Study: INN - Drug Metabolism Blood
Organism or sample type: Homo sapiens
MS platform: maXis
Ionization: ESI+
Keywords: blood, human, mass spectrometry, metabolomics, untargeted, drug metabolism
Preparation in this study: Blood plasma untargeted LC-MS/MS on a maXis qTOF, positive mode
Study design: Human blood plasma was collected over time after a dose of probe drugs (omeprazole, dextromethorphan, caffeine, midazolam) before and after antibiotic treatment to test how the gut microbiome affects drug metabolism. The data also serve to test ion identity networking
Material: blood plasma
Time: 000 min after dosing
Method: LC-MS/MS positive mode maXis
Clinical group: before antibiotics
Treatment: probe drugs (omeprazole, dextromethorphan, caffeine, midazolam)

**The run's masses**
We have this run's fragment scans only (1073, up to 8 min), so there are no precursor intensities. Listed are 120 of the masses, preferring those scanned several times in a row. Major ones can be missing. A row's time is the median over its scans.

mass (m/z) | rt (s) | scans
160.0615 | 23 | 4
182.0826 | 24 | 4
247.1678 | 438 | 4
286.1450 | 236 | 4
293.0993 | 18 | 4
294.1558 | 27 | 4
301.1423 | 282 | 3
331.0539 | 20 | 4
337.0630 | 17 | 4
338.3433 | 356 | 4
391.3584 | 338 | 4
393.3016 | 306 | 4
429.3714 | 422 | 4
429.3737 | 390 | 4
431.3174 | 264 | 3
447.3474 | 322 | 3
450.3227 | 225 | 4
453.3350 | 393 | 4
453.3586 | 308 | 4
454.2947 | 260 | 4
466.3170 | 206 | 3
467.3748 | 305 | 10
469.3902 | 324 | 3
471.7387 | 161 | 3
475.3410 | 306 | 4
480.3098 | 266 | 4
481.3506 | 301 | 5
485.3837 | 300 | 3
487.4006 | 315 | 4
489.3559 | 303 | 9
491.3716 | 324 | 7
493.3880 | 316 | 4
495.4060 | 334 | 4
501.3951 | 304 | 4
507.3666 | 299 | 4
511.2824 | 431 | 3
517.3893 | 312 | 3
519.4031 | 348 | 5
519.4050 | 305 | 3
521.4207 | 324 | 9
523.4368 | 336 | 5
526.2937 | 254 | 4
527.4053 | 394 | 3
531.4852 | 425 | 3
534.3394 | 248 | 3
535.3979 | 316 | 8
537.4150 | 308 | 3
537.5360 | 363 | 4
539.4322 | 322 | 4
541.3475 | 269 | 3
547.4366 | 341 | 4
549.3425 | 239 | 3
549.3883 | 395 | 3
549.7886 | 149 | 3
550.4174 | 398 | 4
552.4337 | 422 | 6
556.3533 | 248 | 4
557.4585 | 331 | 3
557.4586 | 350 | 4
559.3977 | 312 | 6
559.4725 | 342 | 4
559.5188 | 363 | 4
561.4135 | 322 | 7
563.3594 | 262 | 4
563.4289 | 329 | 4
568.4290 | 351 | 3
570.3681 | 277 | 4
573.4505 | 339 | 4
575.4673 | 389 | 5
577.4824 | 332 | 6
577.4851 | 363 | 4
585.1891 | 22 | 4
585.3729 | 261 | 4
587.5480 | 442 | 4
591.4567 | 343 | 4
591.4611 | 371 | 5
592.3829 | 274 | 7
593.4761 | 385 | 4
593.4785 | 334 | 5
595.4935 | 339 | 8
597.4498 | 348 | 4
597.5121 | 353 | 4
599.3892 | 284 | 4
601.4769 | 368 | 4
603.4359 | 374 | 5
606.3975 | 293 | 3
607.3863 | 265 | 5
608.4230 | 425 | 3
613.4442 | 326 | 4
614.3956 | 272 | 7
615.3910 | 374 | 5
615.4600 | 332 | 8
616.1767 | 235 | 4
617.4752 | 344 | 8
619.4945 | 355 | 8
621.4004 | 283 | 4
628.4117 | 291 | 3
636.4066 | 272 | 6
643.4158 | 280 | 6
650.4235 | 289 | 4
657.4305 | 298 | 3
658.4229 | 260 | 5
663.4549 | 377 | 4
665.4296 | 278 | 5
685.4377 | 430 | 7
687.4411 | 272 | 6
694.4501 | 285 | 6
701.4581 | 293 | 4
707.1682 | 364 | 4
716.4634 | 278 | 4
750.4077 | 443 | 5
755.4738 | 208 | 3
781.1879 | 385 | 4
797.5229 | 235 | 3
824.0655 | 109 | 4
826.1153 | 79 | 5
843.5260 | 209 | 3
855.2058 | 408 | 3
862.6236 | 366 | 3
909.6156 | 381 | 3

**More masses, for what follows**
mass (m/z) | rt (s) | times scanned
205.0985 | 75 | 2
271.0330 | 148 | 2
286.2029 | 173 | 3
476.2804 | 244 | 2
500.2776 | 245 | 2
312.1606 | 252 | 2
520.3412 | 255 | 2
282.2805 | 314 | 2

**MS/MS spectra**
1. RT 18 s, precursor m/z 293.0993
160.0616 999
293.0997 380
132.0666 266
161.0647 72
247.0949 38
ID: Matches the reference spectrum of EDTA. Formula C10H16N2O8, ion [M+H]+, structure C(=O)(O)CN(CCN(CC(=O)O)CC(=O)O)CC(=O)O. Class: Organic acids and derivatives / Carboxylic acids and derivatives.
Assigned peaks:
  m/z 132.0666 C5H10NO3+
  m/z 160.0616 C6H10NO4+ (*CCN(CC(=O)O)CC(=O)O)
  m/z 247.0949 C9H15N2O6+ (CH2O2 lost)
  m/z 293.0997 C10H17N2O8+ (precursor)

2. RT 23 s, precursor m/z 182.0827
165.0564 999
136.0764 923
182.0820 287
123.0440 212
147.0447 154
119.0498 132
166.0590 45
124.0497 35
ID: C9H11NO3, seen as [M+H]+. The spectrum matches Tyrosine, NC(Cc1ccc(O)cc1)C(=O)O (MSI level 2). (Organic acids and derivatives / Carboxylic acids and derivatives).
Assigned peaks:
  m/z 119.0498 C8H7O+ (CH5NO2 lost)
  m/z 123.0440 C7H7O2+ (C2H5NO lost)
  m/z 136.0764 C8H10NO+ (CH2O2 lost)
  m/z 147.0447 C9H7O2+ (H2O + NH3 lost)
  m/z 165.0564 C9H9O3+ (NH3 lost)
  m/z 182.0820 C9H12NO3+ (precursor)

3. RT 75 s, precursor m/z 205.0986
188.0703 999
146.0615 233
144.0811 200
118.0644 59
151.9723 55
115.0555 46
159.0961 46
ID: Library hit: Tryptophan; C11H12N2O2; [M+H]+; NC(Cc1c[nH]c2ccccc12)C(=O)O. The isomer O=C(O)CNCc1c[nH]c2ccccc12 fits about as well. Belongs to Organoheterocyclic compounds / Indoles and derivatives.
Assigned peaks:
  m/z 118.0644 C8H8N+ (C3H5NO2 lost)
  m/z 144.0811 C10H10N+ (CH3NO2 lost)
  m/z 146.0615 C9H8NO+ (C2H5NO lost)
  m/z 188.0703 C11H10NO2+ (NH3 lost)

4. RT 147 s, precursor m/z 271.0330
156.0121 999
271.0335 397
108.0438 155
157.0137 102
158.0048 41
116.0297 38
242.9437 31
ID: [M+H]+, C9H10N4O2S2, Cc1nnc(NS(=O)(=O)c2ccc(N)cc2)s1, sulfamethizole [level 2]. Class: Benzenoids > Benzene and substituted derivatives.
Assigned peaks:
  m/z 108.0438 C6H6NO+
  m/z 156.0121 C6H6NO2S+ (*S(=O)(=O)c1ccc(N)cc1)
  m/z 271.0335 C9H11N4O2S2+ (precursor)

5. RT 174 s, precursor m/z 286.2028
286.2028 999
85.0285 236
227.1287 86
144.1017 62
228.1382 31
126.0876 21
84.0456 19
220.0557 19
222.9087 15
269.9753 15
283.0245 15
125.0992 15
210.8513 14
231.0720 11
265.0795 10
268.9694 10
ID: acylcarnitine; CAR 8:1; C15H27NO4; [M+H]+.
Assigned peaks:
  m/z 84.0456 C4H6NO+
  m/z 85.0285 C4H5O2+
  m/z 144.1017 C7H14NO2+
  m/z 227.1287 C12H19O4+ (C3H9N lost)
  m/z 286.2028 C15H28NO4+ (precursor)

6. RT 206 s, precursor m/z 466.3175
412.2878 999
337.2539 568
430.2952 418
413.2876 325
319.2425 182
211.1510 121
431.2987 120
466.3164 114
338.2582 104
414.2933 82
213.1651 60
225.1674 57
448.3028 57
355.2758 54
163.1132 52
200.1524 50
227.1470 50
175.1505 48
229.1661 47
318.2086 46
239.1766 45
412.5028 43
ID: Level 3: C26H43NO6 | [M+H]+ | glycocholic acid or isomer | CC(CCC(=O)NCC(=O)O)C1CCC2C3C(O)CC4CC(O)CCC4(C)C3CC(O)C12C. Compound class: Lipids and lipid-like molecules > Steroids and steroid derivatives.
Assigned peaks:
  m/z 213.1651 C16H21+
  m/z 239.1766 C18H23+
  m/z 319.2425 C24H31+
  m/z 337.2539 C24H33O+
  m/z 412.2878 C26H38NO3+ (3 H2O lost)
  m/z 413.2876 C23H41O6+ (C3H3N lost)
  m/z 430.2952 C26H40NO4+ (2 H2O lost)
  m/z 448.3028 C26H42NO5+ (H2O lost)
  m/z 466.3164 C26H44NO6+ (precursor)

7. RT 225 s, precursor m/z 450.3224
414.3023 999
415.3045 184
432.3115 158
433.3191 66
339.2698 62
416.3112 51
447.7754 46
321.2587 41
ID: Level 2: Glycoursodeoxycholic acid | C26H43NO5 | [M+H]+ | C12CCC3(C)C(C(C)CCC(=O)NCC(=O)O)CCC3C1C(O)CC1CC(O)CCC12C Could also be Glycohyodeoxycholic acid (CC(CCC(=O)NCC(=O)O)C1CCC2C3CC(O)C4CC(O)CCC4(C)C3CCC12C). (Lipids and lipid-like molecules / Steroids and steroid derivatives).
Assigned peaks:
  m/z 321.2587 C24H33+
  m/z 339.2698 C24H35O+
  m/z 414.3023 C26H40NO3+ (2 H2O lost)
  m/z 432.3115 C26H42NO4+ (H2O lost)

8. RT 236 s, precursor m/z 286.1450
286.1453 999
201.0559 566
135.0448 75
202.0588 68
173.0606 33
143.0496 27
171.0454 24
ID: Putatively Piperine (C17H19NO3, [M+H]+): O=C(C=CC=Cc1ccc2c(c1)OCO2)N1CCCCC1. Compound class: Alkaloids and derivatives.
Assigned peaks:
  m/z 135.0448 C8H7O2+
  m/z 143.0496 C10H7O+
  m/z 171.0454 C11H7O2+
  m/z 173.0606 C11H9O2+ (*C=CC=Cc1ccc2c(c1)OCO2)
  m/z 201.0559 C12H9O3+ (*C(=O)C=CC=Cc1ccc2c(c1)OCO2)
  m/z 286.1453 C17H20NO3+ (precursor)

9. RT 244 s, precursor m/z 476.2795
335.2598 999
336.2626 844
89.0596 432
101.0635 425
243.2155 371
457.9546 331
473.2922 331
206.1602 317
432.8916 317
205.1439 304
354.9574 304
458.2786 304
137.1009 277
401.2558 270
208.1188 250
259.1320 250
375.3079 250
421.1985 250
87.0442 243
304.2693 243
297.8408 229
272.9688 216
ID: LPE 18:3, C23H42NO7P, [M+H]+; lysophosphatidylethanolamine by its class-specific fragments.
Assigned peaks:
  m/z 87.0442 C4H7O2+
  m/z 89.0596 C4H9O2+
  m/z 205.1439 C10H21O4+
  m/z 335.2598 C21H35O3+
  m/z 336.2626 C17H39NO3P+

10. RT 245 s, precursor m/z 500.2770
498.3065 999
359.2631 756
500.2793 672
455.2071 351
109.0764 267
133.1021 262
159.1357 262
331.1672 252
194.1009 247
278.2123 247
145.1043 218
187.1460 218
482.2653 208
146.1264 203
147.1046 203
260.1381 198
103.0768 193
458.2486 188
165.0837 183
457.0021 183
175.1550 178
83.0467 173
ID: Lipid: LPE 20:5 (C25H42NO7P, [M+H]+).
Assigned peaks:
  m/z 103.0768 C5H11O2+
  m/z 133.1021 C10H13+
  m/z 187.1460 C14H19+
  m/z 260.1381 C12H23NO3P+
  m/z 278.2123 C17H28NO2+
  m/z 331.1672 C16H28O5P+
  m/z 482.2653 C25H41NO6P+ (H2O lost)
  m/z 500.2793 C25H43NO7P+ (precursor)

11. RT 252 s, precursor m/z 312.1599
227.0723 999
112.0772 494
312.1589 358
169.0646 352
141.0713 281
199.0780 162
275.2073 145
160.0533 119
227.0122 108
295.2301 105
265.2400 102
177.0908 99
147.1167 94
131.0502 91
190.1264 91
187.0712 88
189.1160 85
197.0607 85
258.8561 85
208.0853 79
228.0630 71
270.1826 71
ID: [M+H]+ of C19H21NO3, probably Piperettine, O=C(C=CC=CC=Cc1ccc2c(c1)OCO2)N1CCCCC1. Estimated probability 0.71. Likely class: Benzodioxoles.
Candidates for C19H21NO3 [M+H]+, with the chance of each:
  Piperettine, O=C(C=CC=CC=Cc1ccc2c(c1)OCO2)N1CCCCC1: 71%
  something else: 29%
Assigned peaks:
  m/z 112.0772 C6H10NO+ (*C(=O)N1CCCCC1)
  m/z 131.0502 C9H7O+
  m/z 141.0713 C11H9+
  m/z 147.1167 C11H15+
  m/z 169.0646 C12H9O+
  m/z 177.0908 C11H13O2+
  m/z 197.0607 C13H9O2+
  m/z 227.0723 C14H11O3+ (*C(=O)C=CC=CC=Cc1ccc2c(c1)OCO2)
  m/z 228.0630 C13H10NO3+ (C6H12 lost)
  m/z 312.1589 C19H22NO3+ (precursor)

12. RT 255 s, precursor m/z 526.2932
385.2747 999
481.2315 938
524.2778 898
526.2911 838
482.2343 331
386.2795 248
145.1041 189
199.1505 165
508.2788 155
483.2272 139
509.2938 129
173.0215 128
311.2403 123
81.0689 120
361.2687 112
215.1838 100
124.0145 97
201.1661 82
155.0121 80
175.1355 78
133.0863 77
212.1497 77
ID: LPE 22:6, C27H44NO7P, [M+H]+; lysophosphatidylethanolamine by its class-specific fragments.
Assigned peaks:
  m/z 81.0689 C6H9+
  m/z 124.0145 C2H7NO3P+
  m/z 199.1505 C15H19+
  m/z 201.1661 C15H21+
  m/z 311.2403 C22H31O+
  m/z 385.2747 C25H37O3+
  m/z 481.2315 C25H38O7P+ (C2H7N lost)
  m/z 508.2788 C27H43NO6P+ (H2O lost)
  m/z 526.2911 C27H45NO7P+ (precursor)

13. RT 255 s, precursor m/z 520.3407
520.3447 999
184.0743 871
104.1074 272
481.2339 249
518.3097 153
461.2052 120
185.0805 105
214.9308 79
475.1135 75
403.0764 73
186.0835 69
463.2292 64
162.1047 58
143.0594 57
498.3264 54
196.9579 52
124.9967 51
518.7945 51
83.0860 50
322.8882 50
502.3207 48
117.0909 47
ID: Level 3: LPC 18:2 | C26H50NO7P | [M+H]+. The chain is known only by its carbons and double bonds.
Assigned peaks:
  m/z 83.0860 C6H11+
  m/z 104.1074 C5H14NO+
  m/z 117.0909 C6H13O2+
  m/z 520.3447 C26H51NO7P+ (precursor)

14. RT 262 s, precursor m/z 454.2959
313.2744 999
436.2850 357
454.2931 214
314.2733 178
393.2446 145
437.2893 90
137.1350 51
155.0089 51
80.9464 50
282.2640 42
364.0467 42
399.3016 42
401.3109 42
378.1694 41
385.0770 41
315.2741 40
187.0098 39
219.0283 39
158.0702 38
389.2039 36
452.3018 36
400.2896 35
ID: Tentative: LPE 16:0 (C21H44NO7P, [M+H]+). Compound class: lysophosphatidylethanolamine.
Assigned peaks:
  m/z 313.2744 C19H37O3+
  m/z 393.2446 C19H38O6P+ (C2H7NO lost)
  m/z 436.2850 C21H43NO6P+ (H2O lost)
  m/z 454.2931 C21H45NO7P+ (precursor)

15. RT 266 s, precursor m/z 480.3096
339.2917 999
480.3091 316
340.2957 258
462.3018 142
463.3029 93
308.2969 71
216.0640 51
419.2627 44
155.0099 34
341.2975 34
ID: LPE 18:1, C23H46NO7P, [M+H]+; lysophosphatidylethanolamine by its class-specific fragments.
Assigned peaks:
  m/z 308.2969 C20H38NO+
  m/z 339.2917 C21H39O3+
  m/z 462.3018 C23H45NO6P+ (H2O lost)
  m/z 480.3091 C23H47NO7P+ (precursor)

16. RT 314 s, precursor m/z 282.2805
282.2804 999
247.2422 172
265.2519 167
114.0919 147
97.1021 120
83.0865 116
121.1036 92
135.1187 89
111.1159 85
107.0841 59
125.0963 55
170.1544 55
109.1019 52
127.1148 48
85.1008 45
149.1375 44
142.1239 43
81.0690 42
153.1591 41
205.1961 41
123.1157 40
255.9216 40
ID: A weak lead: FA 18:1 amide, C18H35NO, [M+H]+. Estimated probability 0.53.
Assigned peaks:
  m/z 81.0690 C6H9+
  m/z 83.0865 C6H11+
  m/z 85.1008 C6H13+
  m/z 97.1021 C7H13+
  m/z 107.0841 C8H11+
  m/z 109.1019 C8H13+
  m/z 111.1159 C8H15+
  m/z 114.0919 C6H12NO+
  m/z 123.1157 C9H15+
  m/z 125.0963 C8H13O+
  m/z 135.1187 C10H15+
  m/z 142.1239 C8H16NO+
  m/z 170.1544 C10H20NO+
  m/z 205.1961 C15H25+
  m/z 247.2422 C18H31+ (H2O + NH3 lost)
  m/z 265.2519 C18H33O+ (NH3 lost)
  m/z 282.2804 C18H36NO+ (precursor)

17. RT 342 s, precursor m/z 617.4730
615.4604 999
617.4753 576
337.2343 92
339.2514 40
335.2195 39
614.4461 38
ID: Likely formula C36H66O6 ([M+Na]+, ion C36H66NaO6+).

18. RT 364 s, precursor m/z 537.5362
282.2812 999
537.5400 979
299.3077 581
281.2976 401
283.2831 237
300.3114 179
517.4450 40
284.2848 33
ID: [M+H]+ of C34H68N2O2; a weak lead is N-[2-(hexadecanoylamino)ethyl]hexadecanamide, CCCCCCCCCCCCCCCC(=O)NCCNC(=O)CCCCCCCCCCCCCCC or something close to it. Estimated probability 0.65. Likely class: Fatty Acyls.
Assigned peaks:
  m/z 281.2976 C18H37N2+
  m/z 282.2812 C18H36NO+
  m/z 299.3077 C18H39N2O+
  m/z 537.5400 C34H69N2O2+ (precursor)

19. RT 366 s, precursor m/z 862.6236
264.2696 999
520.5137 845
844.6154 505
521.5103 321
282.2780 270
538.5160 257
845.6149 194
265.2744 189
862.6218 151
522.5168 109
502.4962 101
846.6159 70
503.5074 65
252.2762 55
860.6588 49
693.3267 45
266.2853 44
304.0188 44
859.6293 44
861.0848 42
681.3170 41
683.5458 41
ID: C46H87NO13, [M+H]+: Hex2Cer 18:1;O2/16:0 or an isomer (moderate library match). Compound class: dihexosylceramide.
Assigned peaks:
  m/z 264.2696 C18H34N+
  m/z 282.2780 C18H36NO+
  m/z 502.4962 C34H64NO+
  m/z 520.5137 C34H66NO2+
  m/z 538.5160 C34H68NO3+
  m/z 844.6154 C46H86NO12+ (H2O lost)
  m/z 862.6218 C46H88NO13+ (precursor)

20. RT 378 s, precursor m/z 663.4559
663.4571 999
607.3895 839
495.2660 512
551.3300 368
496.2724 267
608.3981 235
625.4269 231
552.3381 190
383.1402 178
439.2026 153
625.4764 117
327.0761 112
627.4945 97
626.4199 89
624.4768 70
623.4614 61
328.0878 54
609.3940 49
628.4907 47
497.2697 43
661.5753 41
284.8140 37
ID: Formula C42H63O4P, ion [M+H]+. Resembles Tris(2,4-di-tert-butylphenyl)phosphate (CC(C)(C)c1ccc(OP(=O)(Oc2ccc(C(C)(C)C)cc2C(C)(C)C)Oc2ccc(C(C)(C)C)cc2C(C)(C)C)c(C(C)(C)C)c1) but not peak for peak; possibly an isomer. Belongs to Organic phosphoric acids and derivatives.
Assigned peaks:
  m/z 327.0761 C18H16O4P+
  m/z 383.1402 C22H24O4P+
  m/z 439.2026 C26H32O4P+
  m/z 495.2660 C30H40O4P+
  m/z 551.3300 C34H48O4P+
  m/z 607.3895 C38H56O4P+ (C4H8 lost)
  m/z 663.4571 C42H64O4P+ (precursor)

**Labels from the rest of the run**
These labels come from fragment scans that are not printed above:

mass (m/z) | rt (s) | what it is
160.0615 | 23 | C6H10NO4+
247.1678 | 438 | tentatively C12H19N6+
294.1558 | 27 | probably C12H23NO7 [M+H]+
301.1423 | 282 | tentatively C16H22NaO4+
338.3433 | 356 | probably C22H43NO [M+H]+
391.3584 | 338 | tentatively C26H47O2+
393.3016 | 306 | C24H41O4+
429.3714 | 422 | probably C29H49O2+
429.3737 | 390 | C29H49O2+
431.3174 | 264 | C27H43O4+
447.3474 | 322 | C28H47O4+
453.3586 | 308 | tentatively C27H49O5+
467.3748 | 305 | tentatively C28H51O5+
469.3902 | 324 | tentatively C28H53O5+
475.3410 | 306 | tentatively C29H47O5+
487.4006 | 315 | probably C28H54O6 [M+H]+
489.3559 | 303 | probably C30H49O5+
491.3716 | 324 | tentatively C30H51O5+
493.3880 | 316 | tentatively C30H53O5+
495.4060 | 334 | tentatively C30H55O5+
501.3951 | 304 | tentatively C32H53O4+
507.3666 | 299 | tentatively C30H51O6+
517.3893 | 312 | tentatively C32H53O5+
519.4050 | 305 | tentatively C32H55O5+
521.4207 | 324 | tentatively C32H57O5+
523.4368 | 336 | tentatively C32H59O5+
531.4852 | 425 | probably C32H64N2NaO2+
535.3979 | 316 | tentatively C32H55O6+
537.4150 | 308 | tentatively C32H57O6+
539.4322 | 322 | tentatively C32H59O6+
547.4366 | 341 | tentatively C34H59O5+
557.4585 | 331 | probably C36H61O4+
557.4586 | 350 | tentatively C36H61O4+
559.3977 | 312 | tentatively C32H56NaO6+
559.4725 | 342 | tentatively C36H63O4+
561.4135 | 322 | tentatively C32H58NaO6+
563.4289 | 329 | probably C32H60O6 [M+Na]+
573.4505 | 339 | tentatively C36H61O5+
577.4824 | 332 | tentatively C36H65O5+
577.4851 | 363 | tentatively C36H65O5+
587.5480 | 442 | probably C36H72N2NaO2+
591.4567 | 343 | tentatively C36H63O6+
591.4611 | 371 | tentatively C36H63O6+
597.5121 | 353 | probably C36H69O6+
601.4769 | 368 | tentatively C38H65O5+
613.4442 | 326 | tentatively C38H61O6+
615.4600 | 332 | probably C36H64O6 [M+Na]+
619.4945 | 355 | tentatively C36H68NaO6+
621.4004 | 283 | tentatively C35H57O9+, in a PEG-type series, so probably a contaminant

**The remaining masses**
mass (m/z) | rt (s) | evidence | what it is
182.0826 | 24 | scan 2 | putatively Tyrosine, C9H11NO3 [M+H]+
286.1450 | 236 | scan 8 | putatively Piperine, C17H19NO3 [M+H]+
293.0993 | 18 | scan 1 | putatively EDTA, C10H16N2O8 [M+H]+, usually a lab contaminant
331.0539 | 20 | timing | probably [M+K]+ of the molecule that gives 293.0993 (putatively EDTA), usually a lab contaminant
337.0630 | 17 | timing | probably [M+2Na-H]+ of the molecule that gives 293.0993 (putatively EDTA), usually a lab contaminant
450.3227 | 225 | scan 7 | putatively Glycoursodeoxycholic acid or an isomer, C26H43NO5 [M+H]+
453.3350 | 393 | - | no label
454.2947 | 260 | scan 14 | tentatively LPE 16:0 or an isomer, C21H44NO7P [M+H]+
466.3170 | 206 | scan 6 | tentatively glycocholic acid or an isomer, C26H43NO6 [M+H]+
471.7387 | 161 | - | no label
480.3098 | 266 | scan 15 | LPE 18:1, C23H46NO7P [M+H]+
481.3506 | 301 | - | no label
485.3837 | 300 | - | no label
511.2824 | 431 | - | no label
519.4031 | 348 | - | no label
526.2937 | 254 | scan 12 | LPE 22:6, C27H44NO7P [M+H]+
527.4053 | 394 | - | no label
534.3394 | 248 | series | likely a PEG-type polymer or detergent, in a series 44.026 Da apart in neutral mass
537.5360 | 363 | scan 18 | tentatively N-[2-(hexadecanoylamino)ethyl]hexadecanamide or an isomer, C34H68N2O2 [M+H]+, usually a lab contaminant
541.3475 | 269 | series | likely a PEG-type polymer or detergent, in a series 44.026 Da apart in neutral mass
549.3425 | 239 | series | likely a PEG-type polymer or detergent, in a series 44.026 Da apart in neutral mass
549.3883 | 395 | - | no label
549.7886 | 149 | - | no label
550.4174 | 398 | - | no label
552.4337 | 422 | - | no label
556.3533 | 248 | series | likely a PEG-type polymer or detergent, in a series 44.026 Da apart in neutral mass
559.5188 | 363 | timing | probably [M+Na]+ of the molecule that gives 537.5360 (tentatively N-[2-(hexadecanoylamino)ethyl]hexadecanamide or an isomer), usually a lab contaminant
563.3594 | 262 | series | likely a PEG-type polymer or detergent, in a series 44.026 Da apart in neutral mass
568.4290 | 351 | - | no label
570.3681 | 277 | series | likely a PEG-type polymer or detergent, in a series 44.026 Da apart in neutral mass
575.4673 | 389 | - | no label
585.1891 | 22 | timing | probably [2M+H]+ of the molecule that gives 293.0993 (putatively EDTA), usually a lab contaminant
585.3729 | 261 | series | likely a PEG-type polymer or detergent, in a series 44.026 Da apart in neutral mass
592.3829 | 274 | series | likely a PEG-type polymer or detergent, in a series 44.026 Da apart in neutral mass
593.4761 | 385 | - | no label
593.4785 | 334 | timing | probably [M+H]+ of the molecule that gives 615.4600 (C36H64O6)
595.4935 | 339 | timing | probably [M+H]+ of the molecule that gives 617.4752 (C36H66O6)
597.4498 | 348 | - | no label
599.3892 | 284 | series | likely a PEG-type polymer or detergent, in a series 44.026 Da apart in neutral mass
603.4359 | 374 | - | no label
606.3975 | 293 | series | likely a PEG-type polymer or detergent, in a series 44.026 Da apart in neutral mass
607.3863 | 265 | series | likely a PEG-type polymer or detergent, in a series 44.026 Da apart in neutral mass
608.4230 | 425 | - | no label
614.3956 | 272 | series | likely a PEG-type polymer or detergent, in a series 44.026 Da apart in neutral mass
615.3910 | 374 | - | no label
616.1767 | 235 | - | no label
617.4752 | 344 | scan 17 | probably C36H66O6 [M+Na]+
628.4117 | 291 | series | likely a PEG-type polymer or detergent, in a series 44.026 Da apart in neutral mass
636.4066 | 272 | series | likely a PEG-type polymer or detergent, in a series 44.026 Da apart in neutral mass
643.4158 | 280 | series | likely a PEG-type polymer or detergent, in a series 44.026 Da apart in neutral mass
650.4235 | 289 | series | likely a PEG-type polymer or detergent, in a series 44.026 Da apart in neutral mass
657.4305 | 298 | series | likely a PEG-type polymer or detergent, in a series 44.026 Da apart in neutral mass
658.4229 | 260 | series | likely a PEG-type polymer or detergent, in a series 44.026 Da apart in neutral mass
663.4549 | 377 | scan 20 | tentatively Tris(2,4-di-tert-butylphenyl)phosphate or an isomer, C42H63O4P [M+H]+, usually a lab contaminant
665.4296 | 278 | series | likely a PEG-type polymer or detergent, in a series 44.026 Da apart in neutral mass
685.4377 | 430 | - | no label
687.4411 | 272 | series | likely a PEG-type polymer or detergent, in a series 44.026 Da apart in neutral mass
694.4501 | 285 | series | likely a PEG-type polymer or detergent, in a series 44.026 Da apart in neutral mass
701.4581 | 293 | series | likely a PEG-type polymer or detergent, in a series 44.026 Da apart in neutral mass
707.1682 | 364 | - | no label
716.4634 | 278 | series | likely a PEG-type polymer or detergent, in a series 44.026 Da apart in neutral mass
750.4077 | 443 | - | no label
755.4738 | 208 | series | likely a PEG-type polymer or detergent, in a series 44.026 Da apart in neutral mass
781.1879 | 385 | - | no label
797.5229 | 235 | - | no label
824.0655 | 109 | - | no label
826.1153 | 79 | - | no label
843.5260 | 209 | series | likely a PEG-type polymer or detergent, in a series 44.026 Da apart in neutral mass
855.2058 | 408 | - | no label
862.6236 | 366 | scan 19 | tentatively Hex2Cer 18:1;O2/16:0 or an isomer, C46H87NO13 [M+H]+
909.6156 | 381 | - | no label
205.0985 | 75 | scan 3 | putatively Tryptophan or an isomer, C11H12N2O2 [M+H]+
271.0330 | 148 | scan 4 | putatively sulfamethizole, C9H10N4O2S2 [M+H]+, often an added standard
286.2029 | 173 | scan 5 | CAR 8:1, C15H27NO4 [M+H]+
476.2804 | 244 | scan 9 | LPE 18:3, C23H42NO7P [M+H]+
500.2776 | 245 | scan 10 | LPE 20:5, C25H42NO7P [M+H]+
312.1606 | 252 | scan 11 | likely Piperettine, C19H21NO3 [M+H]+
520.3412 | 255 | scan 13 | LPC 18:2, C26H50NO7P [M+H]+
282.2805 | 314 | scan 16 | tentatively FA 18:1 amide, C18H35NO [M+H]+, usually a lab contaminant

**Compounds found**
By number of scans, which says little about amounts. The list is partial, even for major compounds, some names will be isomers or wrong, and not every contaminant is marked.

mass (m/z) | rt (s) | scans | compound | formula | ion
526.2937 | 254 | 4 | LPE 22:6 | C27H44NO7P | [M+H]+
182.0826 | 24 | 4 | putatively Tyrosine | C9H11NO3 | [M+H]+
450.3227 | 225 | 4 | putatively Glycoursodeoxycholic acid or an isomer | C26H43NO5 | [M+H]+
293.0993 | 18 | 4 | putatively EDTA, usually a lab contaminant | C10H16N2O8 | [M+H]+
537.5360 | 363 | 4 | tentatively N-[2-(hexadecanoylamino)ethyl]hexadecanamide or an isomer, usually a lab contaminant | C34H68N2O2 | [M+H]+
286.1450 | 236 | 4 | putatively Piperine | C17H19NO3 | [M+H]+
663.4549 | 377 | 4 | tentatively Tris(2,4-di-tert-butylphenyl)phosphate or an isomer, usually a lab contaminant | C42H63O4P | [M+H]+
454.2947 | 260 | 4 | tentatively LPE 16:0 or an isomer | C21H44NO7P | [M+H]+
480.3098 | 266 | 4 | LPE 18:1 | C23H46NO7P | [M+H]+
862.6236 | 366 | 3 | tentatively Hex2Cer 18:1;O2/16:0 or an isomer | C46H87NO13 | [M+H]+
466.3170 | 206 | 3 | tentatively glycocholic acid or an isomer | C26H43NO6 | [M+H]+
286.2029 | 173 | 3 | CAR 8:1 | C15H27NO4 | [M+H]+
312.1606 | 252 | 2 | likely Piperettine | C19H21NO3 | [M+H]+
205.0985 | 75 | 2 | putatively Tryptophan or an isomer | C11H12N2O2 | [M+H]+
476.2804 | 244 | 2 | LPE 18:3 | C23H42NO7P | [M+H]+
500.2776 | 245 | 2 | LPE 20:5 | C25H42NO7P | [M+H]+
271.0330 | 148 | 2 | putatively sulfamethizole, often an added standard | C9H10N4O2S2 | [M+H]+
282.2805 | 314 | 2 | tentatively FA 18:1 amide, usually a lab contaminant | C18H35NO | [M+H]+
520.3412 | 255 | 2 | LPC 18:2 | C26H50NO7P | [M+H]+